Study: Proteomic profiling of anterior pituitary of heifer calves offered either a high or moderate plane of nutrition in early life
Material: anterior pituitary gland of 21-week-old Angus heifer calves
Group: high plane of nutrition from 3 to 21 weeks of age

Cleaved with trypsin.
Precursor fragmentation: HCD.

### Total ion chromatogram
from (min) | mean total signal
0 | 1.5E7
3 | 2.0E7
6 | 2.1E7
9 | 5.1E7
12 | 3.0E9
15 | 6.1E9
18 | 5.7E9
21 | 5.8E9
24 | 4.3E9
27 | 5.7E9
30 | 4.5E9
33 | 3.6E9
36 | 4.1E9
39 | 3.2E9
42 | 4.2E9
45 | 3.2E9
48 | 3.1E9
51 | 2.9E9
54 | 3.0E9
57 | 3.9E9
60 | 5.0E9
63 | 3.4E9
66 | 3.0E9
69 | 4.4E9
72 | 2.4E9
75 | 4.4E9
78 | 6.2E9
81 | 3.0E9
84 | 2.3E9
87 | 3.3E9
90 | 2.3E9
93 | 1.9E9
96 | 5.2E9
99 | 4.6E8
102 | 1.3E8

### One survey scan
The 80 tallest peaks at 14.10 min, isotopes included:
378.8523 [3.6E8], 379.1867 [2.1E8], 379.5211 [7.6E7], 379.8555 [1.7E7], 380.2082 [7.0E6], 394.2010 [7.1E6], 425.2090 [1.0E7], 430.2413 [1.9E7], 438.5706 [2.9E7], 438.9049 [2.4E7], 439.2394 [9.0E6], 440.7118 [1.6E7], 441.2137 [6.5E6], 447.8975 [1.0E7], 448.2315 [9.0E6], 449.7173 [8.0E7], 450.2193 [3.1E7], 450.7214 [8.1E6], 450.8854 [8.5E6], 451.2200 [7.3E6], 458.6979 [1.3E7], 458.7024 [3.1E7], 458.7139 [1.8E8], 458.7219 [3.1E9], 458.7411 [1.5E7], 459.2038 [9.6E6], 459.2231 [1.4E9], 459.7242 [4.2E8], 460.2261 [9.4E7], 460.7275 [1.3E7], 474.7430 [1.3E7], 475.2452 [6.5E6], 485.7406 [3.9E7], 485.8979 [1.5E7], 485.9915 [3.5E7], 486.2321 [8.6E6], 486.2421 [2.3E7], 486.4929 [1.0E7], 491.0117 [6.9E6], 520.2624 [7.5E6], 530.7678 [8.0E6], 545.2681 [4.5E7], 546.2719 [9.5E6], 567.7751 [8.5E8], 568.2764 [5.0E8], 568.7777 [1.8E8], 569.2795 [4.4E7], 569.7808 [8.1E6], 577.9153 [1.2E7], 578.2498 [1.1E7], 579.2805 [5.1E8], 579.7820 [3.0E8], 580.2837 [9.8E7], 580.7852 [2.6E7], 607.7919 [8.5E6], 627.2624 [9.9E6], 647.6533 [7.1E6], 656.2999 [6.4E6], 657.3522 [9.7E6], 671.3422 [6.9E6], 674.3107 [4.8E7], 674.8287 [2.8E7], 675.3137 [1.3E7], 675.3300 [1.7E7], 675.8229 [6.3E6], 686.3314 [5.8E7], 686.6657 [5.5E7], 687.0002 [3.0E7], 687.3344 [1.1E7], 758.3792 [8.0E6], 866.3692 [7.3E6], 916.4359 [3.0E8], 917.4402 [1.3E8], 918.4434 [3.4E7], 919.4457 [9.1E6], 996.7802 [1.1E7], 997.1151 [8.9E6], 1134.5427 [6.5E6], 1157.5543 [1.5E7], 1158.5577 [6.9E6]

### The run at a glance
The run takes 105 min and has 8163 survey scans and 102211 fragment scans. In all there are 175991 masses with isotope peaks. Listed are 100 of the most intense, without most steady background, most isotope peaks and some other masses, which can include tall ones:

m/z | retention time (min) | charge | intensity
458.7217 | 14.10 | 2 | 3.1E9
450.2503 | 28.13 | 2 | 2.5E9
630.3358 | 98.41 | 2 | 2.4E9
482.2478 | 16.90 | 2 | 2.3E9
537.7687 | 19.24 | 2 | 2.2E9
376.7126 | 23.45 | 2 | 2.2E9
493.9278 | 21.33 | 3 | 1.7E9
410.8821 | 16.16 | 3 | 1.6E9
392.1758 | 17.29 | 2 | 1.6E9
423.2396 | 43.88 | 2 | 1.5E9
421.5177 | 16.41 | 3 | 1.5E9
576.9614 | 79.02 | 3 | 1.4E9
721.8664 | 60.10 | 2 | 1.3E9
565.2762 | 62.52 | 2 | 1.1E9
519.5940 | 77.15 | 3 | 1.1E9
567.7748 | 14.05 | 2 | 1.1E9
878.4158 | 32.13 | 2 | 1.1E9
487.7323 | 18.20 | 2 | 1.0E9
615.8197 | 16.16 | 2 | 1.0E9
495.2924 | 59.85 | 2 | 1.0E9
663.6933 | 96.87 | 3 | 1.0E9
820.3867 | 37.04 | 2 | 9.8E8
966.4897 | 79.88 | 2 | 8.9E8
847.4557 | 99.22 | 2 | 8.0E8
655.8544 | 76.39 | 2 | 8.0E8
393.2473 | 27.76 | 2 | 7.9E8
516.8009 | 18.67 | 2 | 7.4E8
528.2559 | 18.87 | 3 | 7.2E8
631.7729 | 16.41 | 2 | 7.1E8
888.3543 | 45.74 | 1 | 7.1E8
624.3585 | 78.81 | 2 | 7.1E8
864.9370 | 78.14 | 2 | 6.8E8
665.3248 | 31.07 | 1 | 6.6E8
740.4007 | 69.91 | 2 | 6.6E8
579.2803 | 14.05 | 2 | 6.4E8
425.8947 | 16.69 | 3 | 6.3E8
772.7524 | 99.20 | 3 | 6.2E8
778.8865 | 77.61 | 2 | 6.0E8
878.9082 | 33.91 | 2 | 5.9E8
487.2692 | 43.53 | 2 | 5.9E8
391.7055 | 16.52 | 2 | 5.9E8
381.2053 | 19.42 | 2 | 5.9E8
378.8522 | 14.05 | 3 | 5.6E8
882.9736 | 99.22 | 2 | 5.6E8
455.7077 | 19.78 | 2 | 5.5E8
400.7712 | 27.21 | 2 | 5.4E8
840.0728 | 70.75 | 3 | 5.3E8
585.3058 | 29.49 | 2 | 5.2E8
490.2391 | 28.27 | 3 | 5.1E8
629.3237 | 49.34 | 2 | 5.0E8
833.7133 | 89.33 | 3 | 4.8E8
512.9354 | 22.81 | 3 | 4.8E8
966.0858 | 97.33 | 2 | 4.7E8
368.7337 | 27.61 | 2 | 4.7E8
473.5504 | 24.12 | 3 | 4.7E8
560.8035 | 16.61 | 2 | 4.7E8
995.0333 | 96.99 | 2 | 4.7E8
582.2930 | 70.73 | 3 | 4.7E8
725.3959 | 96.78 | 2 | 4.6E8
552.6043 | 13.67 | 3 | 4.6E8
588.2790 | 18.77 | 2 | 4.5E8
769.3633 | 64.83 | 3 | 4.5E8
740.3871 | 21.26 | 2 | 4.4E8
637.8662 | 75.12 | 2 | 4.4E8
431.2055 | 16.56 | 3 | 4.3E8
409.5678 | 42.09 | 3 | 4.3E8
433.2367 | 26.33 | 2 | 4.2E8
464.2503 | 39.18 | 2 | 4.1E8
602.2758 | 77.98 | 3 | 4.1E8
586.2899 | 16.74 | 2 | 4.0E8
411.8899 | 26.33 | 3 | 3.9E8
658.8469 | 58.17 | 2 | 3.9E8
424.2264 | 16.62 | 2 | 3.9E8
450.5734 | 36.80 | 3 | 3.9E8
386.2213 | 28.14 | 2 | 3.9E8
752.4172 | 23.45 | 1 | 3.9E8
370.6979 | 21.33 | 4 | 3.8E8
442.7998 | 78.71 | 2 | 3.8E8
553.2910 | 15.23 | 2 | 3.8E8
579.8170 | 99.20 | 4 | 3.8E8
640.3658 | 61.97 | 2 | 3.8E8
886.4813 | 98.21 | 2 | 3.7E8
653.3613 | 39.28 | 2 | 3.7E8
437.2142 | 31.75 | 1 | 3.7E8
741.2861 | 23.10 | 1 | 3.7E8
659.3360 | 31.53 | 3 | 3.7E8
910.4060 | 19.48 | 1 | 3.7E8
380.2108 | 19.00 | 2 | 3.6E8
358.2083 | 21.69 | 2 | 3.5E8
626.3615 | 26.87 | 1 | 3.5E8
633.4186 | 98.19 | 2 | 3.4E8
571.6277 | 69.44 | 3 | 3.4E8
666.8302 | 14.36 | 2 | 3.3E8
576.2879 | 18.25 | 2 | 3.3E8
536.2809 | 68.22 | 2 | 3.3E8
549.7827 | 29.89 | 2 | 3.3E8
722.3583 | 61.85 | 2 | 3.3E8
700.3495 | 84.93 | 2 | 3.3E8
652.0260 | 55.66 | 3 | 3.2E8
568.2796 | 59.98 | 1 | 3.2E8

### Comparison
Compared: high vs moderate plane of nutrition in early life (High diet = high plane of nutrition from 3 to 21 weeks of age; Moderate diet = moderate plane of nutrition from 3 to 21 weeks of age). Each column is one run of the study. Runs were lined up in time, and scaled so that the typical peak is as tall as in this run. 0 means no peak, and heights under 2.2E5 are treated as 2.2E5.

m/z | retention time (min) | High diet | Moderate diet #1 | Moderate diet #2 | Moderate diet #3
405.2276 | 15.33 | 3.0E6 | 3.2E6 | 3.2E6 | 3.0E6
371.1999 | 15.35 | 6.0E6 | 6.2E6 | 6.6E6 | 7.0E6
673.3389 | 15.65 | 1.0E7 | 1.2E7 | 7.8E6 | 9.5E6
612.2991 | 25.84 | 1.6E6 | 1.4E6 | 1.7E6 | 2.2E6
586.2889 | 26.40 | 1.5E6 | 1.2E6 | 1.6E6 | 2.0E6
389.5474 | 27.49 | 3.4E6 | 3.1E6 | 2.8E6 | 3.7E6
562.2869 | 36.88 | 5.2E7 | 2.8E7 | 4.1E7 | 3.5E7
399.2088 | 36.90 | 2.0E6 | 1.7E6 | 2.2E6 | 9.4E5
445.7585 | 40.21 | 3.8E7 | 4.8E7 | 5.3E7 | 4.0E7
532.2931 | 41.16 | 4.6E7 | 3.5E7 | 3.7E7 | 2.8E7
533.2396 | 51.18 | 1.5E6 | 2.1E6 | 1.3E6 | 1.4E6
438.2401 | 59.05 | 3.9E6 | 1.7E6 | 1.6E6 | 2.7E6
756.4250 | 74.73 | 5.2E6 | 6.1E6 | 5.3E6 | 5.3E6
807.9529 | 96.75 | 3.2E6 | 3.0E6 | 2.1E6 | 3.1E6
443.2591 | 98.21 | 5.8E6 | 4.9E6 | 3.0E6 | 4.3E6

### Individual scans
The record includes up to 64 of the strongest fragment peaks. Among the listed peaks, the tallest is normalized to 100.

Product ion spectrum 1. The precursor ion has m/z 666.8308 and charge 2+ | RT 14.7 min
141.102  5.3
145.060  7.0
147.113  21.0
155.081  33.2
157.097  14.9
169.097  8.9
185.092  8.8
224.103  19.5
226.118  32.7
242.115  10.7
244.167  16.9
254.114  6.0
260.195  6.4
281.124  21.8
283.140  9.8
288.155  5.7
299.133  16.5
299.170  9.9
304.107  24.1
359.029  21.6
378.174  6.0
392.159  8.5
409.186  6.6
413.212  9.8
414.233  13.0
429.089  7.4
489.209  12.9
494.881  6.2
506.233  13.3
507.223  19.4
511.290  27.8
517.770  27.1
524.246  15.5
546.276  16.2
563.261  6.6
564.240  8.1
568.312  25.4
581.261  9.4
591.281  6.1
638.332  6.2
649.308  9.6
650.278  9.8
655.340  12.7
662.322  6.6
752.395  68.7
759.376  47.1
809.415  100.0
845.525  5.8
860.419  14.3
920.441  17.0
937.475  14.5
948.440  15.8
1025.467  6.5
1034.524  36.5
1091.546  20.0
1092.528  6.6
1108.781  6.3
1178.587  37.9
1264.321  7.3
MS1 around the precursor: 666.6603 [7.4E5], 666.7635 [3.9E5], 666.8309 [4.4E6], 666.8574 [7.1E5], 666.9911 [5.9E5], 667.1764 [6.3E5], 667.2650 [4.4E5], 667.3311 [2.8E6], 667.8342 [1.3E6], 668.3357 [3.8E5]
Assigned peaks:
internal SG 145.060
y1 147.113
b2 155.081
internal PS-CO 157.097
internal PS 185.092
b3-H2O 224.103
internal PQ 226.118
b3 242.115
y2 244.167
b4-H2O 281.124
internal GPQ 283.140
b4 299.133
b5-H2O 378.174
y4 414.233
b6-H2O 506.233
b6-NH3 507.223
y5 511.290
y11^2+ 517.770
b6 524.246
y12^2+ 546.276
b7-H2O 563.261
b7-NH3 564.240
y6 568.312
b7 581.261
y14^2+ 638.332
y7 655.340
y8 752.395
y9 809.415
y10-NH3 920.441
y10 937.475
y11 1034.524
y12 1091.546
y13 1178.587
What it could be:
* GPSGPQGPSGPP[+15.9949]GPK - 0.70
* something else - 0.30
From: Collagen alpha-1(I) chain (COL1A1, P02453), if the peptide is right

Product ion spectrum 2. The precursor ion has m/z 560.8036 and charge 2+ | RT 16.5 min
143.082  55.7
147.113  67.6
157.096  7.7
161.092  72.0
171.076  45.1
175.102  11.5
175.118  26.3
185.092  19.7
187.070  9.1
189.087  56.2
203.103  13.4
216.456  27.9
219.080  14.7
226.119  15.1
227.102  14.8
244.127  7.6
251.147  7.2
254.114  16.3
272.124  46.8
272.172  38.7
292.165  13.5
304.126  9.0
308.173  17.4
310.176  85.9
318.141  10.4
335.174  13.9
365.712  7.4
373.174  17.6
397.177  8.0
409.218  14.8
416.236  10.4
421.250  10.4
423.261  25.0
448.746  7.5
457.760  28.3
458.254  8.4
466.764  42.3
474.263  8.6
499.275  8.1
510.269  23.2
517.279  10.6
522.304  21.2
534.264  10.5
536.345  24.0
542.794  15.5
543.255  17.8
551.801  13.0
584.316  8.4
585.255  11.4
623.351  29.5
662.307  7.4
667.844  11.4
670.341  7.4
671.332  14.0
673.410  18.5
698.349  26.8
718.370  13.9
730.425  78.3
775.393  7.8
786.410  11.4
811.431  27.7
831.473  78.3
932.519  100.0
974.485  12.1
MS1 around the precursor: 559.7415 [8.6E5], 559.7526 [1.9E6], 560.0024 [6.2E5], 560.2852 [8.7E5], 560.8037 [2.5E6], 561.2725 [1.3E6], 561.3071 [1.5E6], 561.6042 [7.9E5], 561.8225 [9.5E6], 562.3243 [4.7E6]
Assigned peaks:
y1 147.113
a2 161.092
b2-H2O 171.076
internal TT-H2O 185.092
b2 189.087
internal TT 203.103
b3-H2O 272.124
y2-H2O 292.165
internal GHL 308.173
y2 310.176
y6^2+ 365.712
b4-H2O 373.174
internal TGHL 409.218
y7^2+ 416.236
y3 423.261
y8-H2O^2+ 457.760
y8-NH3^2+ 458.254
y8^2+ 466.764
y4 536.345
prec-H2O^2+ 551.801
y5 673.410
b7 698.349
y6 730.425
b8 811.431
y7 831.473
y8 932.519
b9 974.485
What it could be:
* STTTGHLIYK - 0.99
From: Elongation factor 1-alpha 1 (EEF1A1, P68103) (or a close relative)

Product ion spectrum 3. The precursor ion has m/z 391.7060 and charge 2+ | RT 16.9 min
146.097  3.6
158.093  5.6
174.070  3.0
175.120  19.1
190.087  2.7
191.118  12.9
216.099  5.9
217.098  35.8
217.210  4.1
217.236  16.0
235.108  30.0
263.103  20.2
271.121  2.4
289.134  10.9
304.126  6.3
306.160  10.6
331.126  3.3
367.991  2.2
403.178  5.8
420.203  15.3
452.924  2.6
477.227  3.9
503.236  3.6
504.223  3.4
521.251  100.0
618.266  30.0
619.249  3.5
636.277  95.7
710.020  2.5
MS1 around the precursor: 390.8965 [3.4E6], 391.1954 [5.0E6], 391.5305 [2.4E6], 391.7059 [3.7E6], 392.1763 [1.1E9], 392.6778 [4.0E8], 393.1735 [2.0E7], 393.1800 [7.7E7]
Assigned peaks:
b2-H2O 217.098
b2 235.108
y4-NH3 403.178
y4 420.203
What it could be:
* FSKDTGK - 0.85
* something else - 0.15
From: EMAP like 6 (EML6, F1N406)

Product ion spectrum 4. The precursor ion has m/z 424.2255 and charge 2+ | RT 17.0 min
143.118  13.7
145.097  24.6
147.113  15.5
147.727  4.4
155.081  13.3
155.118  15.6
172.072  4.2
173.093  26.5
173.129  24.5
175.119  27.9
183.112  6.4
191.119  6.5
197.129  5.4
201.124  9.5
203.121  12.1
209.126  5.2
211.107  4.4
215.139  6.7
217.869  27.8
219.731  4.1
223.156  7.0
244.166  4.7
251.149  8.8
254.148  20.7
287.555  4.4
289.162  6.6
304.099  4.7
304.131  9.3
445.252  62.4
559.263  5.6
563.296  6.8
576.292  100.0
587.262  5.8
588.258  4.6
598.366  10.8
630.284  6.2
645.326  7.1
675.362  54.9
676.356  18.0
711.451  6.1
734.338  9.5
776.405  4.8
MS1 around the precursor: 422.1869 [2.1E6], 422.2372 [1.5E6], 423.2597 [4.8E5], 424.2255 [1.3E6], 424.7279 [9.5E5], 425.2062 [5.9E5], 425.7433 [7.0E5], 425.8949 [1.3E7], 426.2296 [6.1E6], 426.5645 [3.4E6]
Assigned peaks:
a2 145.097
b2-H2O 155.081
internal GN 172.072
b2 173.093
internal TV-CO 173.129
y1 175.119
internal TV-H2O 183.112
internal TV 201.124
a3 244.166
b3-H2O 254.148
y4 445.252
y5-NH3 559.263
y5 576.292
y6 675.362
y7 776.405
What it could be:
* ATVMGNVR - 0.99
From: Glycoprotein hormones alpha chain (CGA, P01217)

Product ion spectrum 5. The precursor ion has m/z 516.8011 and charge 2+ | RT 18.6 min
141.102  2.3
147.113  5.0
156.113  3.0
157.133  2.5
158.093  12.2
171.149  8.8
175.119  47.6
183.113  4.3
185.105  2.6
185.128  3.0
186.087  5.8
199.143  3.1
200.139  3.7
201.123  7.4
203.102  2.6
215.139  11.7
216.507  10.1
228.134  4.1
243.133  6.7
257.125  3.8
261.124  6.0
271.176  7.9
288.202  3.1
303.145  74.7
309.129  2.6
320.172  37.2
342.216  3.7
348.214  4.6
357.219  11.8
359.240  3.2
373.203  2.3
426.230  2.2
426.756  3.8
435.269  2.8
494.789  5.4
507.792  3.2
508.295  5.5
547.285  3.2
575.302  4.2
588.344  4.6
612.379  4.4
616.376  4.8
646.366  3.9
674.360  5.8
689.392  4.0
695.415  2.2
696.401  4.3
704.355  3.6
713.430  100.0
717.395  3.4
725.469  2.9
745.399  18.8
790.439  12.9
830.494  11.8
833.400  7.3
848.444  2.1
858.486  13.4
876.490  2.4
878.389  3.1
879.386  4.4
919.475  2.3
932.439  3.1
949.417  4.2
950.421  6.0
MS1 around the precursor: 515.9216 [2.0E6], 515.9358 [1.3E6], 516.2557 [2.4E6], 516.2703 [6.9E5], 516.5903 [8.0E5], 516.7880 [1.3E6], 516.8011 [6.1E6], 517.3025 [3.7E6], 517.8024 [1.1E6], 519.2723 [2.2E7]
Assigned peaks:
internal AL-CO 157.133
y1-NH3 158.093
y1 175.119
internal TV-H2O 183.113
internal AL 185.128
internal TV 201.123
y2-NH3 271.176
y2 288.202
b2-NH3 303.145
b2 320.172
y3-NH3 342.216
y7-H2O^2+ 348.214
y7^2+ 357.219
y3 359.240
b7^2+ 373.203
y8-NH3^2+ 426.756
y8^2+ 435.269
prec-H2O^2+ 507.792
y6 616.376
a6 646.366
b6 674.360
y7-H2O 695.415
y7-NH3 696.401
y7 713.430
b7 745.399
a8 830.494
b8 858.486
What it could be:
* YRPGTVALR - 0.99
From: Histone H3.2 (P84227) (or a close relative)

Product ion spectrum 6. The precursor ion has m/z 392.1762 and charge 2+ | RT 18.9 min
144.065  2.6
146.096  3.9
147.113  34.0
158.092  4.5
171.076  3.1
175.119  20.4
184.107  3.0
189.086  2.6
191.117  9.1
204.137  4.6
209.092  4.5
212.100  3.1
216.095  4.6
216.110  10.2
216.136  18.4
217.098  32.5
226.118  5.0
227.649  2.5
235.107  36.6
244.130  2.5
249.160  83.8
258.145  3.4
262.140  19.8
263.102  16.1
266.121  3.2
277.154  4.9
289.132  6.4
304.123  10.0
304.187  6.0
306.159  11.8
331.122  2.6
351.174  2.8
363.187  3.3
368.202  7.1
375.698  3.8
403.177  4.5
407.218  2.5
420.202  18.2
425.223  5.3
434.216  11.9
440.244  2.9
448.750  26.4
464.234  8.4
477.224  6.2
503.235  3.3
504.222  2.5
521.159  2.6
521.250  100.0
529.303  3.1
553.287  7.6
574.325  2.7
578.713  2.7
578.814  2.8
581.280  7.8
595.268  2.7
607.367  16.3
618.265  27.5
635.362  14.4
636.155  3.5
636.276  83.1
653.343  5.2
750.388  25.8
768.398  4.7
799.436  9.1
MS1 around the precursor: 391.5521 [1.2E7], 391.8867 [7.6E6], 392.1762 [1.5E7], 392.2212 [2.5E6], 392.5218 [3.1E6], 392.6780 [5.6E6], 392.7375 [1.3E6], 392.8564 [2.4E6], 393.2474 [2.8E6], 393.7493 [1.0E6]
Assigned peaks:
y1-NH3 158.092
y1 175.119
a2 189.086
y2-NH3 289.132
y2 306.159
y3 363.187
y4-NH3 403.177
y4 420.202
What it could be:
* ESFGGMR - 0.90
From: Cleavage and polyadenylation specificity factor subunit 1 (CPSF1, Q10569)

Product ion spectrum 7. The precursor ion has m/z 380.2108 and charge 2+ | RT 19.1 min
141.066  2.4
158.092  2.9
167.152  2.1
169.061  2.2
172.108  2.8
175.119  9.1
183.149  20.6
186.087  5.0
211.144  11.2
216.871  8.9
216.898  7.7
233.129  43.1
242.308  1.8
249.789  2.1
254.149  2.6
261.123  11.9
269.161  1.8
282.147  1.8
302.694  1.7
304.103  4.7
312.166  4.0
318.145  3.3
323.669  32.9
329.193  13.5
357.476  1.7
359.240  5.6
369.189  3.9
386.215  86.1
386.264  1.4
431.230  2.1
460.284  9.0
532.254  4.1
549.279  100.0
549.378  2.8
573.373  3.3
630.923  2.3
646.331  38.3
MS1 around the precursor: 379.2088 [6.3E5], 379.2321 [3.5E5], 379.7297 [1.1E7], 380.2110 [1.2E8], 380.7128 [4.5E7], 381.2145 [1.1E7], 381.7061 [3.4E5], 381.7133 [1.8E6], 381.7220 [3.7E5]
Assigned peaks:
y1-NH3 158.092
y1 175.119
a2 183.149
b2 211.144
internal PY-CO 233.129
internal PY 261.123
y3-NH3 312.166
internal PYG 318.145
y6^2+ 323.669
y3 329.193
y4-NH3 369.189
y4 386.215
b4 431.230
y5-NH3 532.254
y5 549.279
y6 646.331
What it could be:
* LPYGPGR - 0.99
From: Secretogranin-2 (SCG2, P20616)

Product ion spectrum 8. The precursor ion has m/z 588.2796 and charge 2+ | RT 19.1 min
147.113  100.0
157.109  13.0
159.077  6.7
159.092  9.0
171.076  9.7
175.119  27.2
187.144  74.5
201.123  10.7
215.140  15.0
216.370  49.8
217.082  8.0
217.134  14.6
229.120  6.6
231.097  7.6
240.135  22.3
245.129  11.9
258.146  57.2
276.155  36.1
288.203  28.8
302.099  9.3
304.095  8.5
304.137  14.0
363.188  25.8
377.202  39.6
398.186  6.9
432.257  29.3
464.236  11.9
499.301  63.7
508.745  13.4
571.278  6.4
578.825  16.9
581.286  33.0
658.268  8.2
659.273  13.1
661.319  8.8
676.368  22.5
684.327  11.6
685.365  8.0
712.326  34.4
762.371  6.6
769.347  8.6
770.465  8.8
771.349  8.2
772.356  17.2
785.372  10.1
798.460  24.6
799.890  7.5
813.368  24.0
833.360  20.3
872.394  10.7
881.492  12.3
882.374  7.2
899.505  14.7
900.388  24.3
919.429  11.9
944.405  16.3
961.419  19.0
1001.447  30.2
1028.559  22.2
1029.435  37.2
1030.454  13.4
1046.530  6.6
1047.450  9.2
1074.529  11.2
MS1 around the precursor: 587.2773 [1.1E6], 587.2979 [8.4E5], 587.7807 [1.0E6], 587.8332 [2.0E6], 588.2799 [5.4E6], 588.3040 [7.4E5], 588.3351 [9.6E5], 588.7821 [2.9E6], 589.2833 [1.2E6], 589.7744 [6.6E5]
Assigned peaks:
y1 147.113
y2-H2O 258.146
y2 276.155
y3 363.188
b7-H2O^2+ 398.186
y4 464.236
b5 581.286
a6 684.327
b6 712.326
a7 785.372
b7 813.368
y9-H2O 1001.447
b9 1029.435
What it could be:
* RYGGFMTSEK - 0.99
From: Pro-opiomelanocortin (POMC, P01190)
Likely co-fragmented peptide: RKVDWLTEK, 2+, precursor 587.83. Ions: y3 377.202, b4 499.301, y5 676.368, b6 798.460, b7 899.505, b8 1028.559

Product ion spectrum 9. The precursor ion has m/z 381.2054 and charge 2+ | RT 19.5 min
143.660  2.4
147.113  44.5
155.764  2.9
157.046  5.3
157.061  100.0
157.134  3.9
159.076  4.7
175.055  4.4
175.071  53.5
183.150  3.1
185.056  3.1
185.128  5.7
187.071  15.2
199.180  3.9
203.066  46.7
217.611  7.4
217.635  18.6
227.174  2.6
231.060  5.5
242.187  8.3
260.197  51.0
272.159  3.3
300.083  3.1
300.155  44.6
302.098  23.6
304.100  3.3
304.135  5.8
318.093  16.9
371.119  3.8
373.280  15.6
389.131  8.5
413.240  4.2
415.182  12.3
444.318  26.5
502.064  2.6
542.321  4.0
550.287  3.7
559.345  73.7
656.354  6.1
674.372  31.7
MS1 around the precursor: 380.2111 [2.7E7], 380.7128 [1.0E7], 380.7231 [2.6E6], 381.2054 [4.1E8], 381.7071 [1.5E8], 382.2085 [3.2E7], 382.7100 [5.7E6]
Assigned peaks:
y1 147.113
internal AL-CO 157.134
internal DA-CO 159.076
a2 175.071
b2-H2O 185.056
internal AL 185.128
internal DA 187.071
internal LL-CO 199.180
b2 203.066
internal LL 227.174
internal DD 231.060
y2-H2O 242.187
y2 260.197
b3-H2O 300.083
internal DAL 300.155
internal DDA 302.098
b3 318.093
b4-H2O 371.119
y3 373.280
b4 389.131
internal DALL 413.240
internal DDAL 415.182
y4 444.318
y5-NH3 542.321
y5 559.345
y6 674.372
What it could be:
* SDDALLK - 0.99
From: Somatotropin (GH1, P01246) (or a close relative)

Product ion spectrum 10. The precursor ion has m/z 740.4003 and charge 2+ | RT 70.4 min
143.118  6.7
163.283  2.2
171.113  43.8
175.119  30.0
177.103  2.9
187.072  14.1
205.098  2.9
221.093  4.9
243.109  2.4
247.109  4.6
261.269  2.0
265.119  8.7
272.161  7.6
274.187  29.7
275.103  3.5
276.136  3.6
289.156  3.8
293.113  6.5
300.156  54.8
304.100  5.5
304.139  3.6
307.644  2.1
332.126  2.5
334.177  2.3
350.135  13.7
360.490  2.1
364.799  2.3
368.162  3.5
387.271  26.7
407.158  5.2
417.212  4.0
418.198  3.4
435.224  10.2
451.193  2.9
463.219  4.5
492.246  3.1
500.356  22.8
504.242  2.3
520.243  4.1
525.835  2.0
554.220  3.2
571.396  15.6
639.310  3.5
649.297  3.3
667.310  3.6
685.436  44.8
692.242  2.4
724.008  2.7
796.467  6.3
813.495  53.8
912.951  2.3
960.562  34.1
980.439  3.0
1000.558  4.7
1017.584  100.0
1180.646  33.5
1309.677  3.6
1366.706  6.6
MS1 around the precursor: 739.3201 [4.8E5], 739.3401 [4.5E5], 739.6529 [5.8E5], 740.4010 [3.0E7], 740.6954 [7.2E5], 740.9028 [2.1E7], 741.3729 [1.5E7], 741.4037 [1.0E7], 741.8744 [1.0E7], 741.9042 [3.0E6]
Assigned peaks:
a2 143.118
b2 171.113
y1 175.119
internal GF-CO 177.103
internal GE 187.072
internal GF 205.098
internal YG 221.093
internal QN 243.109
internal EY-CO 265.119
a3 272.161
y2 274.187
internal EY-H2O 275.103
internal FQ 276.136
internal EY 293.113
b3 300.156
internal GEY-H2O 332.126
internal GEY 350.135
internal YGF 368.162
y3 387.271
internal GEYG 407.158
a4 435.224
b4 463.219
a5 492.246
y4 500.356
b5 520.243
y5 571.396
a6 639.310
b6-H2O 649.297
b6 667.310
y6 685.436
y7-NH3 796.467
y7 813.495
y8 960.562
b9 980.439
y9-NH3 1000.558
y9 1017.584
y10 1180.646
y12 1366.706
What it could be:
* LGEYGFQNALIVR - 0.99
From: Albumin (ALB, P02769)

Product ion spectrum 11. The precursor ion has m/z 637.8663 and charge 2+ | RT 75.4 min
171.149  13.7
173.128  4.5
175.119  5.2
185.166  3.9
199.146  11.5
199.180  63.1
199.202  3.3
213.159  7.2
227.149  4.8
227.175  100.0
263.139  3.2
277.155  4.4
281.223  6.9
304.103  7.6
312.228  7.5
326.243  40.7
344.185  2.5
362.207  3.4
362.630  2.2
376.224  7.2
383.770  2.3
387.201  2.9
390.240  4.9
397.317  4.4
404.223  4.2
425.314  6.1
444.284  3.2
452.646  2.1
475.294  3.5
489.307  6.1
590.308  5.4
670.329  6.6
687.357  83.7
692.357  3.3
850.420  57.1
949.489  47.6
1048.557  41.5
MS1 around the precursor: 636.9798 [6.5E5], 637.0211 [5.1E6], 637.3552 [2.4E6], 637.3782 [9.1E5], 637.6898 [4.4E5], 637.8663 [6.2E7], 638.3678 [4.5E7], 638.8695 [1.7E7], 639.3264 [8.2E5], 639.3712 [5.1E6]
Assigned peaks:
internal VV-CO 171.149
y1 175.119
internal LV-CO 185.166
internal VV 199.146
a2 199.180
internal LV 213.159
b2 227.175
internal VY 263.139
internal LVV 312.228
b3 326.243
y5^2+ 344.185
internal VVY 362.207
y3-NH3 387.201
a4 397.317
y3 404.223
b4 425.314
internal LVVY 475.294
y4 590.308
y5-NH3 670.329
y5 687.357
y6 850.420
y7 949.489
y8 1048.557
What it could be:
* LLVVYPWTQR - 0.99
From: Hemoglobin subunit beta (HBB, P02070) (or a close relative)

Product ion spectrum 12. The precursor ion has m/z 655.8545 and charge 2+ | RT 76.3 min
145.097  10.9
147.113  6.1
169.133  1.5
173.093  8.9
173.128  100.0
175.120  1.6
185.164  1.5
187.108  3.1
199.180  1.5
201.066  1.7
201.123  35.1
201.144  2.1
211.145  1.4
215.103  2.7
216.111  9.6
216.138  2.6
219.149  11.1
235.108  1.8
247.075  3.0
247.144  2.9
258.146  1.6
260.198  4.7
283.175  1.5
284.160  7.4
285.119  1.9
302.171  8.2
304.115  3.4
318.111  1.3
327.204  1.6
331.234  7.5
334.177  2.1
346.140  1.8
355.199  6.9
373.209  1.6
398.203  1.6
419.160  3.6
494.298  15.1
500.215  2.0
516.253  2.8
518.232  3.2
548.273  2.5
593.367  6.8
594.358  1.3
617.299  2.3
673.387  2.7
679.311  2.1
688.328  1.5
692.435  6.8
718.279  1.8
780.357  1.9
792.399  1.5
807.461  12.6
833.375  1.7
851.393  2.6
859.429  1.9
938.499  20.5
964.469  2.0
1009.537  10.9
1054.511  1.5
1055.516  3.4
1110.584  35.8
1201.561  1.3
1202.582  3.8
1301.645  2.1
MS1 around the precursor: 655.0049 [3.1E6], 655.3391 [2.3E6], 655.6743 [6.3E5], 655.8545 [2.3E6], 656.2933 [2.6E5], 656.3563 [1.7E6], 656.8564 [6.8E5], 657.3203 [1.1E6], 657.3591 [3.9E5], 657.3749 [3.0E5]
Assigned peaks:
internal TA-CO 145.097
y1 147.113
internal TA 173.093
a2 173.128
internal DV-CO 187.108
b2 201.123
internal DV 215.103
internal YA 235.108
internal MD 247.075
y2 260.198
b3-H2O 284.160
b3 302.171
internal AMD 318.111
y3 331.234
internal VYA 334.177
b4-H2O 355.199
b4 373.209
internal TAMD 419.160
y4 494.298
y5 593.367
y6 692.435
y7 807.461
y8 938.499
y9 1009.537
y10 1110.584
What it could be:
* TVTAMDVVYALK - 0.99
From: Histone H4 (P62803)

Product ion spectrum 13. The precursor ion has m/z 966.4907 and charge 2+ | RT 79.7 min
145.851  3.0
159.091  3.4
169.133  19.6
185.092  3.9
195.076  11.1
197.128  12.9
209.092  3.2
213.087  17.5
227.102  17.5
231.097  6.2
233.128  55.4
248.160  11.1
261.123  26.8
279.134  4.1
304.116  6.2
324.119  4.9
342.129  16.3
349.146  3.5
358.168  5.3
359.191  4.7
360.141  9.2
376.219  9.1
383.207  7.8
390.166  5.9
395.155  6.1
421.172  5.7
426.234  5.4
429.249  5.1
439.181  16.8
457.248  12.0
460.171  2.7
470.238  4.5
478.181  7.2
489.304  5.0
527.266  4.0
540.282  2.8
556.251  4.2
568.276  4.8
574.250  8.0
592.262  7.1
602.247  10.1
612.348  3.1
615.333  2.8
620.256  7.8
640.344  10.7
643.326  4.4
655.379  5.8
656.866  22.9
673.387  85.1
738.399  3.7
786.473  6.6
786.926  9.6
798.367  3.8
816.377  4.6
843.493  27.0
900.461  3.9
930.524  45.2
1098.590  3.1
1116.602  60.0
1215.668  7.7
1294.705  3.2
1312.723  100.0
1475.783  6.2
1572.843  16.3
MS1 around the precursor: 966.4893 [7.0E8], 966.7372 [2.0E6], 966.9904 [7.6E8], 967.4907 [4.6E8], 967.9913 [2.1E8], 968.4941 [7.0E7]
Assigned peaks:
W immonium 159.091
internal PV-CO 169.133
internal PS 185.092
internal PV 197.128
internal EP-H2O 209.092
b2-H2O 213.087
internal EP 227.102
b2 231.097
internal PY-CO 233.128
y2 248.160
internal PY 261.123
b3-H2O 342.129
y3-NH3 359.191
b3 360.141
y3 376.219
internal PVW 383.207
internal EPY 390.166
internal PSLQ 426.234
b4-H2O 439.181
y9-NH3^2+ 457.248
internal PVWS 470.238
y4 489.304
a5 592.262
b5-H2O 602.247
b5 620.256
internal PVWSGL 640.344
internal PYPVW 643.326
y6-H2O 655.379
y12^2+ 656.866
y6 673.387
y13^2+ 738.399
y7 786.473
y14^2+ 786.926
b7-H2O 798.367
b7 816.377
y8 843.493
y9 930.524
y10-H2O 1098.590
y10 1116.602
y11 1215.668
y12-H2O 1294.705
y12 1312.723
y13 1475.783
y14 1572.843
What it could be:
* ETEPYPVWSGLPSLQTK - 0.99
From: Prolactin (PRL, P01239)

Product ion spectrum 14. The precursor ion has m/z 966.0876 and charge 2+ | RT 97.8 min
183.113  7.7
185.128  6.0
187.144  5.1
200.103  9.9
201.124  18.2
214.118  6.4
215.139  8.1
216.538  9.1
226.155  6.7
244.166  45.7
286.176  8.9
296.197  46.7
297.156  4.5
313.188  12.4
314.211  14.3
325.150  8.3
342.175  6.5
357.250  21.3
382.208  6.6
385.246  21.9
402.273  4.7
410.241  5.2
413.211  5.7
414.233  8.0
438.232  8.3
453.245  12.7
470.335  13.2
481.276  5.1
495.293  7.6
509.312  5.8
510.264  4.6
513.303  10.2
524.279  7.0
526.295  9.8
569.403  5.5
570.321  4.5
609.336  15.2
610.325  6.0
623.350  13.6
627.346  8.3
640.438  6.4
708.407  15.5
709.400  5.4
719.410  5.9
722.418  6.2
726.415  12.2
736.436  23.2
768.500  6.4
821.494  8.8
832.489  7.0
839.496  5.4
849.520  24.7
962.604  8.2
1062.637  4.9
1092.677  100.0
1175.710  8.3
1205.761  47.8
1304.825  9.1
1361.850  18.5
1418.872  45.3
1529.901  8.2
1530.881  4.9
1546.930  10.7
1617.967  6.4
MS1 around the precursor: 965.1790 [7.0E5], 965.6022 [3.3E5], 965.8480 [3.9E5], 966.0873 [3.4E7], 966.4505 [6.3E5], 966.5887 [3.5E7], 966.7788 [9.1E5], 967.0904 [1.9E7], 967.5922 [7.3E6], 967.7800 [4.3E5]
Assigned peaks:
b2-H2O 183.113
internal IA 185.128
internal TI-CO 187.144
internal AQ 200.103
b2 201.124
internal GGV 214.118
internal TI 215.139
y2-H2O 226.155
y2 244.166
internal TIA 286.176
b3-H2O 296.197
internal IAQ 313.188
b3 314.211
internal QGGV 342.175
y3 357.250
b4 385.246
internal TIAQ 414.233
internal PNIQ 453.245
y4 470.335
b5-H2O 495.293
b5 513.303
internal PNIQA 524.279
y5 569.403
b6 570.321
b7-H2O 609.336
b7-NH3 610.325
internal PNIQAV 623.350
b7 627.346
y6 640.438
b8-H2O 708.407
b8 726.415
y7 768.500
b9-H2O 821.494
b9 839.496
y10 1092.677
y11 1205.761
y12 1304.825
y13 1361.850
y14 1418.872
y15-NH3 1529.901
y15 1546.930
y16 1617.967
What it could be:
* VTIAQGGVLPNIQAVLLPK - 0.99
From: Histone H2A.J (H2AJ, Q3ZBX9) (or a close relative)

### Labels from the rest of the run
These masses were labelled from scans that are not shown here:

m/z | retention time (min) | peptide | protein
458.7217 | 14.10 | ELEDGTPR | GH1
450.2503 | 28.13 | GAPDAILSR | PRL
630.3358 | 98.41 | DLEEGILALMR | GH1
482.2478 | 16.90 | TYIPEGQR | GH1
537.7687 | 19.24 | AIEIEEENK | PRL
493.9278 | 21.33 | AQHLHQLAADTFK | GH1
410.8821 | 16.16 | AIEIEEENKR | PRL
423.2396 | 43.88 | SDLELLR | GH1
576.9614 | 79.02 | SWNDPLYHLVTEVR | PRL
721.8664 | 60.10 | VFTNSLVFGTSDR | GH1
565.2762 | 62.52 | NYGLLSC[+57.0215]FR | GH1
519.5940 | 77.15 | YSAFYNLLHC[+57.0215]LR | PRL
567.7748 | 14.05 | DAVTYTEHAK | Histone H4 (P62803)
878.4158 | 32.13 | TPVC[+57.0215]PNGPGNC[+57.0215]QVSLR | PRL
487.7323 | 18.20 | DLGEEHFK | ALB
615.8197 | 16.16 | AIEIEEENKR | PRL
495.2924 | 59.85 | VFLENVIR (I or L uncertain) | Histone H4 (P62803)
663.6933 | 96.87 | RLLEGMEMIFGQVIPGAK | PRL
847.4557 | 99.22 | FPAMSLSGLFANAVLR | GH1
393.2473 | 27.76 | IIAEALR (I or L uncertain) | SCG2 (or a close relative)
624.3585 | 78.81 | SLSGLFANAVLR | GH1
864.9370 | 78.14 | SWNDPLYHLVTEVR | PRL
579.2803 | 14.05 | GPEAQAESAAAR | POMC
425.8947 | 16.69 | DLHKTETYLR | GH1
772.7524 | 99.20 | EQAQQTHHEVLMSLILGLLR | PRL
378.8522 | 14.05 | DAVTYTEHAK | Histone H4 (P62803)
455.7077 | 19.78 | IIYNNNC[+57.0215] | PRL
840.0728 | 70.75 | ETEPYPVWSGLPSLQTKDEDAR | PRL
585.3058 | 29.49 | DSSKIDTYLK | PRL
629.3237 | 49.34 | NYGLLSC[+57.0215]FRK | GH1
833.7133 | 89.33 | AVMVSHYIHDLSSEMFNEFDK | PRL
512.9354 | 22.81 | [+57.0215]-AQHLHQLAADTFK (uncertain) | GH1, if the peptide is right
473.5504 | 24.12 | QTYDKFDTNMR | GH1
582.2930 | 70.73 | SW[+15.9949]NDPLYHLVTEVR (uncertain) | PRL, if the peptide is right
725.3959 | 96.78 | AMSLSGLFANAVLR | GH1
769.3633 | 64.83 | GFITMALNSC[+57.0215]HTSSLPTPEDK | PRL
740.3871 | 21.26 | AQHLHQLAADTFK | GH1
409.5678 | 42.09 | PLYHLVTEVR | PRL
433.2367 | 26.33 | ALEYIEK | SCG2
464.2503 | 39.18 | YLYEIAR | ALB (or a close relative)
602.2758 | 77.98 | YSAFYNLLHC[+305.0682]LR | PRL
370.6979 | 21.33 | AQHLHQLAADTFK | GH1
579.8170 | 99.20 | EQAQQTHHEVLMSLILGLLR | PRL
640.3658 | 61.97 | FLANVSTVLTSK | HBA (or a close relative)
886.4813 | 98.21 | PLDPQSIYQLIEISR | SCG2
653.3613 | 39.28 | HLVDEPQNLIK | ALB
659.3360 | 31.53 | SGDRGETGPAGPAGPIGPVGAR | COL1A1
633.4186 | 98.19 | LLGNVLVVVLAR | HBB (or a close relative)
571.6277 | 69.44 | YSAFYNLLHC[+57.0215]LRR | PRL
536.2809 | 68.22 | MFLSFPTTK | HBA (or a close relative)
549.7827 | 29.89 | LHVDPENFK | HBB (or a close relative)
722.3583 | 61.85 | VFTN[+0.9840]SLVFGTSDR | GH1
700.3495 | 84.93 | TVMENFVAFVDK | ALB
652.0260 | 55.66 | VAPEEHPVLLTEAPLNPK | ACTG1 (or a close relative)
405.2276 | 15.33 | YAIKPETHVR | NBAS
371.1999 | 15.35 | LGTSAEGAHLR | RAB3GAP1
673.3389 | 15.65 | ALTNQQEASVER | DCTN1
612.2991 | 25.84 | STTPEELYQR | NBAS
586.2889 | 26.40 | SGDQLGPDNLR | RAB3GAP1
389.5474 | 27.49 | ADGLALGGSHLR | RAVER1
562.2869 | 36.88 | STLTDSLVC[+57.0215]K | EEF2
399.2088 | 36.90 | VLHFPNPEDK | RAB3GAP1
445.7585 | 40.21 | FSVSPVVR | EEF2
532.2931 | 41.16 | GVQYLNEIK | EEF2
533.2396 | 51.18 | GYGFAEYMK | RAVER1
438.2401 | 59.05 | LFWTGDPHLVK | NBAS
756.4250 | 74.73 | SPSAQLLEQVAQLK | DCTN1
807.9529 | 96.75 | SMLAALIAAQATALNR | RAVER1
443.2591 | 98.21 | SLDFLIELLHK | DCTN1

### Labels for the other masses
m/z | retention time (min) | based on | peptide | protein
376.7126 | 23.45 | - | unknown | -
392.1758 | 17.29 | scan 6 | ESFGGMR | CPSF1
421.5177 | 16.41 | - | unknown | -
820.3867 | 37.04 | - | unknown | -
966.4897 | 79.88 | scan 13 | ETEPYPVWSGLPSLQTK | PRL
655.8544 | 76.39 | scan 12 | TVTAMDVVYALK | Histone H4 (P62803)
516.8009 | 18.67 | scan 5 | YRPGTVALR | Histone H3.2 (P84227) (or a close relative)
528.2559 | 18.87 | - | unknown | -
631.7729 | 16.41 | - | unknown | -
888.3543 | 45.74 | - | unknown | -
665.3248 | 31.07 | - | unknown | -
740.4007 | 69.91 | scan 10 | LGEYGFQNALIVR | ALB
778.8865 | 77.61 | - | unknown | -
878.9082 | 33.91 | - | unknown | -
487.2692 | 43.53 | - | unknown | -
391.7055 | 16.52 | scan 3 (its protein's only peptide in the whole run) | FSKDTGK | EML6 (rests on one peptide)
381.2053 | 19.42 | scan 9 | SDDALLK | GH1 (or a close relative)
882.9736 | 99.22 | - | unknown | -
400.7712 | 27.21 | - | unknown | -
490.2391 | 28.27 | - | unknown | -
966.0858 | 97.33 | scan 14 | VTIAQGGVLPNIQAVLLPK | H2AJ (or a close relative)
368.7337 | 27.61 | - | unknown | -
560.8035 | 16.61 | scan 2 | STTTGHLIYK | EEF1A1 (or a close relative)
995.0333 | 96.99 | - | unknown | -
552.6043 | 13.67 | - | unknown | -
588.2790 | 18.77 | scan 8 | RYGGFMTSEK | POMC
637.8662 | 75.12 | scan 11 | LLVVYPWTQR | HBB (or a close relative)
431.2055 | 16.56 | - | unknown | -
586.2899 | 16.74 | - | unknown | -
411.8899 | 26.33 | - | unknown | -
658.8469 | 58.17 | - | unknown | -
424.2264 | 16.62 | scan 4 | ATVMGNVR | CGA
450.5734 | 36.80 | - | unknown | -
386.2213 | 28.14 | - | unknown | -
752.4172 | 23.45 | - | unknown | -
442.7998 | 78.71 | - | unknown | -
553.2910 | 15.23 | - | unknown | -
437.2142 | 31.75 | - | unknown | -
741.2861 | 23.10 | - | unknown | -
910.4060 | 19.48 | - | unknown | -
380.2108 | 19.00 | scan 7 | LPYGPGR | SCG2
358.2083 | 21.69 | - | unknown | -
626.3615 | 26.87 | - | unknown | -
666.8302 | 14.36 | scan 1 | GPSGPQGPSGPP[+15.9949]GPK (uncertain) | COL1A1, if the peptide is right
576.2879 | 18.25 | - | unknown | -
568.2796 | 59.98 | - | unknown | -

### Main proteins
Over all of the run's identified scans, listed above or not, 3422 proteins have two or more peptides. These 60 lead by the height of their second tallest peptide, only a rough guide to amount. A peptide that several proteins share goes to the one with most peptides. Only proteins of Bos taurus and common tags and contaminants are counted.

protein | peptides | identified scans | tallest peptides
Somatotropin (GH1, P01246) | 72 | 926 | 3.1E9 2.4E9 2.3E9
Prolactin (PRL, P01239) | 92 | 1063 | 2.5E9 2.2E9 1.6E9
Histone H4 (P62803) | 18 | 106 | 1.1E9 1.0E9 8.0E8
Histone H2A.J (H2AJ, Q3ZBX9) (or a close relative) | 13 | 59 | 1.3E9 7.9E8 4.7E8
Albumin (ALB, P02769) | 73 | 446 | 1.0E9 6.6E8 6.4E8
Actin, cytoplasmic 2 (ACTG1, P63258) | 40 | 178 | 1.0E9 6.0E8 3.8E8
Histone H3.2 (P84227) | 13 | 34 | 7.4E8 5.3E8 2.5E8
Pro-opiomelanocortin (POMC, P01190) | 45 | 188 | 6.4E8 4.5E8 3.2E8
Hemoglobin subunit beta (HBB, P02070) | 24 | 110 | 4.4E8 4.3E8 3.4E8
Secretogranin-2 (SCG2, P20616) | 73 | 190 | 7.9E8 4.2E8 3.7E8
Hemoglobin subunit alpha (HBA, P01966) | 28 | 127 | 3.8E8 3.3E8 3.2E8
Collagen alpha-1(I) chain (COL1A1, P02453) | 41 | 99 | 3.7E8 3.3E8 2.0E8
Histone H2B type 1-K (H2BC12, Q2M2T1) (or a close relative) | 13 | 42 | 8.3E8 3.0E8 2.6E8
Ubiquitin-ribosomal protein eS31 fusion protein (RPS27A, P62992) | 10 | 44 | 3.3E8 2.9E8 2.4E8
Tubulin beta-4B chain (TUBB4B, Q3MHM5) | 32 | 114 | 3.3E8 2.7E8 2.0E8
Glyceraldehyde-3-phosphate dehydrogenase (GAPDH, P10096) | 20 | 75 | 3.1E8 2.7E8 1.6E8
Tubulin alpha-1B chain (P81947) (or a close relative) | 34 | 92 | 2.8E8 2.6E8 1.9E8
Histone H1.2 (H1-2, P02253) | 14 | 33 | 3.1E8 2.5E8 1.5E8
Elongation factor 1-alpha 1 (EEF1A1, P68103) | 24 | 107 | 4.7E8 2.0E8 1.9E8
Endoplasmic reticulum chaperone BiP (HSPA5, Q0VCX2) | 38 | 92 | 2.3E8 1.8E8 1.3E8
14-3-3 protein epsilon (YWHAE, P62261) | 21 | 46 | 1.9E8 1.7E8 1.4E8
Collagen alpha-2(I) chain (COL1A2, P02465) | 54 | 87 | 2.8E8 1.5E8 1.3E8
Ig-like domain-containing protein (A0A3Q1M3L6) | 16 | 38 | 4.5E8 1.5E8 8.6E7
Heat shock protein HSP 90-alpha (HSP90AA1, Q76LV2) | 41 | 97 | 1.8E8 1.4E8 1.3E8
Collagen alpha-1(III) chain (COL3A1, P04258) | 30 | 44 | 1.5E8 1.4E8 8.1E7
Histone H1.0 (H1-0, Q0IIJ2) | 4 | 9 | 2.8E8 1.4E8 8.4E7
Macrophage migration inhibitory factor (MIF, P80177) | 4 | 9 | 1.8E8 1.4E8 5.9E5
Ubiquitin carboxyl-terminal hydrolase isozyme L1 (UCHL1, P23356) | 12 | 38 | 1.4E8 1.3E8 1.1E8
Peptidyl-prolyl cis-trans isomerase A (PPIA, P62935) | 12 | 33 | 1.4E8 1.3E8 8.2E7
Neuroendocrine protein 7B2 (SCG5, Q2HJG0) | 10 | 17 | 1.5E8 1.3E8 5.4E7
Triosephosphate isomerase (TPI1, Q5E956) | 21 | 52 | 1.7E8 1.2E8 1.1E8
Calreticulin (CALR, P52193) | 22 | 40 | 1.1E8 1.1E8 8.4E7
Immunoglobulin superfamily member 1 (IGSF1, A0AAA9SNC4) | 22 | 39 | 1.3E8 1.1E8 1.1E8
Phosphatidylethanolamine-binding protein 1 (PEBP1, P13696) | 16 | 30 | 1.1E8 1.1E8 8.9E7
Parkinson disease protein 7 homolog (PARK7, Q5E946) | 15 | 28 | 1.1E8 1.0E8 9.6E7
Heat shock protein beta-1 (HSPB1, Q3T149) | 17 | 27 | 1.1E8 1.0E8 6.0E7
Malate dehydrogenase, cytoplasmic (MDH1, Q3T145) | 13 | 27 | 1.2E8 1.0E8 7.0E7
Alpha-enolase (ENO1, Q9XSJ4) | 25 | 71 | 2.1E8 9.9E7 6.3E7
Protein disulfide-isomerase A3 (PDIA3, P38657) | 41 | 76 | 1.3E8 9.8E7 8.9E7
Chromogranin-A (CHGA, P05059) | 45 | 64 | 1.2E8 9.6E7 9.5E7
Endoplasmin (HSP90B1, Q95M18) | 37 | 59 | 1.1E8 9.5E7 8.5E7
Calmodulin (CALM, P62157) | 11 | 23 | 1.0E8 9.5E7 7.4E7
Fructose-bisphosphate aldolase (ALDOA, A0ABI0NJ70) | 25 | 37 | 2.1E8 9.0E7 4.4E7
Tubulin beta-5 chain (TUBB5, Q2KJD0) | 6 | 21 | 1.1E8 9.0E7 6.5E7
IGL@ protein (IGL@, Q3T101) | 19 | 37 | 1.4E8 8.9E7 8.0E7
Peroxiredoxin-1 (PRDX1, Q5E947) | 14 | 29 | 9.1E7 8.7E7 8.5E7
Glycoprotein hormones alpha chain (CGA, P01217) | 5 | 9 | 3.9E8 8.7E7 2.5E7
Thymosin beta-4 (TMSB4, P62326) | 3 | 7 | 8.6E7 8.5E7 5.6E6
Alpha-2-HS-glycoprotein (AHSG, P12763) | 10 | 21 | 2.7E8 8.4E7 5.3E7
Heterogeneous nuclear ribonucleoproteins A2/B1 (HNRNPA2B1, Q2HJ60) | 26 | 49 | 1.6E8 8.3E7 4.8E7
Secretogranin-1 (CHGB, P23389) | 51 | 83 | 1.0E8 8.2E7 6.5E7
Heat shock cognate 71 kDa protein (HSPA8, P19120) | 30 | 73 | 1.0E8 8.2E7 7.6E7
Phosphoglycerate mutase 1 (PGAM1, Q3SZ62) | 16 | 29 | 1.8E8 8.1E7 6.5E7
ADP/ATP translocase 2 (SLC25A5, Q8SQH5) | 18 | 26 | 1.1E8 8.1E7 7.6E7
Aldo-keto reductase family 1 member B1 (AKR1B1, P16116) | 26 | 43 | 1.1E8 7.8E7 7.4E7
Serotransferrin (TF, Q29443) | 46 | 86 | 9.1E7 7.7E7 7.6E7
Heterogeneous nuclear ribonucleoprotein K (HNRNPK, Q3T0D0) | 26 | 46 | 7.7E7 7.6E7 7.4E7
Heterogeneous nuclear ribonucleoprotein A1 (HNRNPA1, P09867) | 18 | 25 | 8.5E7 7.6E7 3.2E7
Pyruvate kinase (PKM2, Q3ZC87) | 41 | 78 | 1.2E8 7.4E7 7.4E7
Glutathione S-transferase P (GSTP1, P28801) | 13 | 19 | 7.7E7 7.3E7 5.9E7

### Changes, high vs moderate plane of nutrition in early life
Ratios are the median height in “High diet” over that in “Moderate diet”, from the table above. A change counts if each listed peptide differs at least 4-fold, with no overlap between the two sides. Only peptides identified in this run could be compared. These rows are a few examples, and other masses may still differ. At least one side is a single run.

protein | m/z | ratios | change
Elongation factor 2 (EEF2, Q3SYU2) | 562.2869, 532.2931, 445.7585 | 1.49, 1.3, 0.79 | no clear difference
Ribonucleoprotein PTB-binding 1 (RAVER1, A0A3Q1MGH1) | 389.5474, 807.9529, 533.2396 | 1.1, 1.1, 1.1 | no clear difference
Dynactin subunit 1 (DCTN1, A0A3Q1LJA4) | 673.3389, 443.2591, 756.4250 | 1.1, 1.3, 0.98 | no clear difference
NBAS subunit of NRZ tethering complex (NBAS, A0A3Q1MF39) | 438.2401, 405.2276, 612.2991 | 2.3, 0.94, 0.94 | no clear difference
Rab3 GTPase-activating protein catalytic subunit (RAB3GAP1, A0A3Q1MFP2) | 371.1999, 399.2088, 586.2889 | 0.91, 1.2, 0.94 | no clear difference

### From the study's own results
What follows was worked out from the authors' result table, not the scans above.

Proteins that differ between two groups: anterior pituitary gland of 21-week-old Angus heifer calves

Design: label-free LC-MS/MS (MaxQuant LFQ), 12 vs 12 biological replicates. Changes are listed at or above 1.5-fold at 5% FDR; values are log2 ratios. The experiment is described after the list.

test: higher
{"Gene": "TMF1", "Name": "Uncharacterized protein", "Log2 ratio": "+1.1"}
{"Gene": "ACP6", "Name": "Lysophosphatidic acid phosphatase type 6", "Log2 ratio": "+1.1"}
{"Gene": "TMEM59", "Name": "Transmembrane protein 59", "Log2 ratio": "+1.0"}
{"Gene": "TTC39B", "Name": "Uncharacterized protein", "Log2 ratio": "+1.0"}
{"Gene": "SURF4", "Name": "Surfeit locus protein 4", "Log2 ratio": "+1.0"}
{"Gene": "REXO2", "Name": "Oligoribonuclease, mitochondrial", "Log2 ratio": "+0.9"}
{"Gene": "ACSS1", "Name": "Acetyl-coenzyme A synthetase", "Log2 ratio": "+0.9"}
{"Gene": "NT5E", "Name": "5'-nucleotidase", "Log2 ratio": "+0.8"}
{"Gene": "CHL1", "Name": "Uncharacterized protein", "Log2 ratio": "+0.8"}
{"Gene": "ATP1B2", "Name": "Sodium/potassium-transporting ATPase subunit beta-2", "Log2 ratio": "+0.8"}
{"Gene": "APLP2", "Name": "Uncharacterized protein", "Log2 ratio": "+0.8"}
{"Gene": "Q2KIX7", "Name": "Protein HP-25 homolog 1", "Log2 ratio": "+0.8"}
{"Gene": "SYTL4", "Name": "Uncharacterized protein", "Log2 ratio": "+0.7"}
{"Gene": "LOC525947", "Name": "Serotransferrin-like", "Log2 ratio": "+0.7"}
{"Gene": "HPX", "Name": "Hemopexin", "Log2 ratio": "+0.7"}
{"Gene": "STING1", "Name": "Stimulator of interferon genes protein", "Log2 ratio": "+0.7"}
{"Gene": "SFT2D3", "Name": "Vesicle transport protein", "Log2 ratio": "+0.7"}
{"Gene": "PDK3", "Name": "PDK3 protein", "Log2 ratio": "+0.7"}
{"Gene": "LXN", "Name": "Uncharacterized protein", "Log2 ratio": "+0.7"}
{"Gene": "GLRX", "Name": "Glutaredoxin-1", "Log2 ratio": "+0.6"}
{"Gene": "SPON1", "Name": "Spondin-1", "Log2 ratio": "+0.6"}
{"Gene": "IQSEC3", "Name": "Uncharacterized protein", "Log2 ratio": "+0.6"}
{"Gene": "ECE1", "Name": "Endothelin-converting enzyme 1", "Log2 ratio": "+0.6"}
{"Gene": "CKMT1", "Name": "Creatine kinase U-type, mitochondrial", "Log2 ratio": "+0.6"}
{"Gene": "DAD1", "Name": "Dolichyl-diphosphooligosaccharide--protein glycosyltransferase subunit DAD1", "Log2 ratio": "+0.6"}
{"Gene": "ITIH4", "Name": "Inter-alpha-trypsin inhibitor heavy chain H4", "Log2 ratio": "+0.6"}

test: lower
{"Gene": "FSHB", "Protein name": "Follitropin subunit beta", "Log2 ratio": -2.4}
{"Gene": "CELSR2", "Protein name": "Uncharacterized protein", "Log2 ratio": -2.0}
{"Gene": "SEMA3E", "Protein name": "Uncharacterized protein", "Log2 ratio": -1.7}
{"Gene": "VCAN", "Protein name": "Versican core protein", "Log2 ratio": -1.6}
{"Gene": "FUCA1", "Protein name": "Tissue alpha-L-fucosidase", "Log2 ratio": -1.3}
{"Gene": "NPTX2", "Protein name": "Uncharacterized protein", "Log2 ratio": -1.3}
{"Gene": "DCXR", "Protein name": "L-xylulose reductase", "Log2 ratio": -1.3}
{"Gene": "PCOLCE2", "Protein name": "Uncharacterized protein", "Log2 ratio": -1.2}
{"Gene": "GLB1", "Protein name": "Beta-galactosidase", "Log2 ratio": -1.1}
{"Gene": "CTSA", "Protein name": "Lysosomal protective protein", "Log2 ratio": -1.1}
{"Gene": "CTSF", "Protein name": "Cathepsin F", "Log2 ratio": -1.1}
{"Gene": "TNR", "Protein name": "Uncharacterized protein", "Log2 ratio": -1.1}
{"Gene": "NPPC", "Protein name": "C-type natriuretic peptide", "Log2 ratio": -1.0}
{"Gene": "GLUL", "Protein name": "Glutamine synthetase", "Log2 ratio": -1.0}
{"Gene": "BREH1", "Protein name": "Carboxylic ester hydrolase", "Log2 ratio": -1.0}
{"Gene": "MRC2", "Protein name": "Uncharacterized protein", "Log2 ratio": -1.0}
{"Gene": "VGF", "Protein name": "Neurosecretory protein VGF", "Log2 ratio": -0.9}
{"Gene": "AVP", "Protein name": "Vasopressin-neurophysin 2-copeptin", "Log2 ratio": -0.9}
{"Gene": "VWA2", "Protein name": "Uncharacterized protein", "Log2 ratio": -0.9}
{"Gene": "IGFBP7", "Protein name": "Uncharacterized protein", "Log2 ratio": -0.9}
{"Gene": "VAT1L", "Protein name": "Vesicle amine transport protein 1 homolog (T. californica)-like", "Log2 ratio": -0.9}
{"Gene": "CHGA", "Protein name": "Chromogranin-A", "Log2 ratio": -0.8}
{"Gene": "DKKL1", "Protein name": "Dickkopf-like 1 (Soggy)", "Log2 ratio": -0.8}
{"Gene": "MAN2B1", "Protein name": "Lysosomal alpha-mannosidase", "Log2 ratio": -0.8}
{"Gene": "SLC8A2", "Protein name": "Uncharacterized protein", "Log2 ratio": -0.8}
{"Gene": "PAPLN", "Protein name": "Uncharacterized protein", "Log2 ratio": -0.8}
{"Gene": "RAB3B", "Protein name": "Ras-related protein Rab-3B", "Log2 ratio": -0.8}
{"Gene": "FREM2", "Protein name": "Uncharacterized protein", "Log2 ratio": -0.8}
{"Gene": "AKAP12", "Protein name": "Uncharacterized protein", "Log2 ratio": -0.8}
{"Gene": "RARRES2", "Protein name": "Retinoic acid receptor responder protein 2", "Log2 ratio": -0.8}
{"Gene": "DES", "Protein name": "Desmin", "Log2 ratio": -0.8}
{"Gene": "DSP", "Protein name": "Uncharacterized protein", "Log2 ratio": -0.8}
{"Gene": "GFRA1", "Protein name": "GFRA1 protein", "Log2 ratio": -0.7}
{"Gene": "TPBG", "Protein name": "Uncharacterized protein", "Log2 ratio": -0.7}
{"Gene": "ECSOD", "Protein name": "Superoxide dismutase", "Log2 ratio": -0.7}
{"Gene": "PCSK1", "Protein name": "Neuroendocrine convertase 1", "Log2 ratio": -0.7}
{"Gene": "ARHGAP36", "Protein name": "Rho GTPase-activating protein 36", "Log2 ratio": -0.7}
{"Gene": "CSRP2", "Protein name": "Cysteine and glycine-rich protein 2", "Log2 ratio": -0.7}
{"Gene": "LHB", "Protein name": "Lutropin subunit beta", "Log2 ratio": -0.7}
{"Gene": "OLFML3", "Protein name": "Olfactomedin-like protein 3", "Log2 ratio": -0.7}
{"Gene": "PLD3", "Protein name": "5'-3' exonuclease PLD3", "Log2 ratio": -0.7}
{"Gene": "TNC", "Protein name": "Uncharacterized protein", "Log2 ratio": -0.7}
{"Gene": "COX7A1", "Protein name": "Cytochrome c oxidase subunit 7A1, mitochondrial", "Log2 ratio": -0.7}
{"Gene": "SPTBN2", "Protein name": "Spectrin beta chain", "Log2 ratio": -0.7}
{"Gene": "ACTC1/ACTA1", "Protein name": "Actin, alpha cardiac muscle 1", "Log2 ratio": -0.7}
{"Gene": "DYSF", "Protein name": "Dysferlin", "Log2 ratio": -0.6}
{"Gene": "CAPN6", "Protein name": "Uncharacterized protein", "Log2 ratio": -0.6}
{"Gene": "LGMN", "Protein name": "Legumain", "Log2 ratio": -0.6}
{"Gene": "OLFML1", "Protein name": "Uncharacterized protein", "Log2 ratio": -0.6}
{"Gene": "PLBD2", "Protein name": "Putative phospholipase B-like 2", "Log2 ratio": -0.6}
{"Gene": "ALDH1A2", "Protein name": "Uncharacterized protein", "Log2 ratio": -0.6}
{"Gene": "IQGAP2", "Protein name": "Uncharacterized protein", "Log2 ratio": -0.6}
{"Gene": "SPIN1", "Protein name": "Uncharacterized protein", "Log2 ratio": -0.6}
{"Gene": "FBLN1", "Protein name": "Fibulin-1", "Log2 ratio": -0.6}
{"Gene": "POSTN", "Protein name": "Periostin", "Log2 ratio": -0.6}
{"Gene": "ARSA", "Protein name": "Arylsulfatase A", "Log2 ratio": -0.6}
{"Gene": "CTSV/CTSL", "Protein name": "Cathepsin L2", "Log2 ratio": -0.6}
{"Gene": "BORCS5", "Protein name": "BLOC-1-related complex subunit 5", "Log2 ratio": -0.6}
{"Gene": "SCG2", "Protein name": "Secretogranin-2", "Log2 ratio": -0.6}
{"Gene": "TPP1", "Protein name": "Tripeptidyl-peptidase 1", "Log2 ratio": -0.6}
{"Gene": "ECM1", "Protein name": "ECM1 protein", "Log2 ratio": -0.6}
{"Gene": "TIMP1", "Protein name": "Metalloproteinase inhibitor 1", "Log2 ratio": -0.6}
{"Gene": "ATP1A2", "Protein name": "Sodium/potassium-transporting ATPase subunit alpha-2", "Log2 ratio": -0.6}
{"Gene": "PRCP", "Protein name": "Lysosomal Pro-X carboxypeptidase", "Log2 ratio": -0.6}
{"Gene": "SCG5", "Protein name": "Secretogranin V (7B2 protein)", "Log2 ratio": -0.6}

What differed: high plane of nutrition vs moderate plane of nutrition. From 3 to 21 weeks of age, Angus heifer calves were fed either a high plane of nutrition, aimed at about 1.2 kg of daily gain, or a moderate plane aimed at about 0.5 kg. Their anterior pituitary glands were then collected and compared. Better early nutrition is known to bring puberty forward in heifers, a process driven by pituitary gonadotropins (FSH and LH) under the control of hypothalamic GnRH and feedback from ovarian estradiol. Contrary to the expectation of more gonadotropin, the FSH beta subunit was lower in the well-fed calves, and circulating FSH and LH in these calves were also lower.

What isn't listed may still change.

The largest fall in the well-fed calves is in the FSH beta subunit. Several secretory-pathway proteins also decrease, including chromogranin A, VGF, C-type natriuretic peptide and the prohormone convertase PCSK1, along with a group of lysosomal hydrolases such as beta-galactosidase, cathepsins A and F, alpha-mannosidase and alpha-L-fucosidase. Vasopressin is a posterior-lobe hormone, so its change may partly reflect how much posterior tissue was included at dissection, and the blood proteins hemopexin and serotransferrin-like protein may reflect blood content.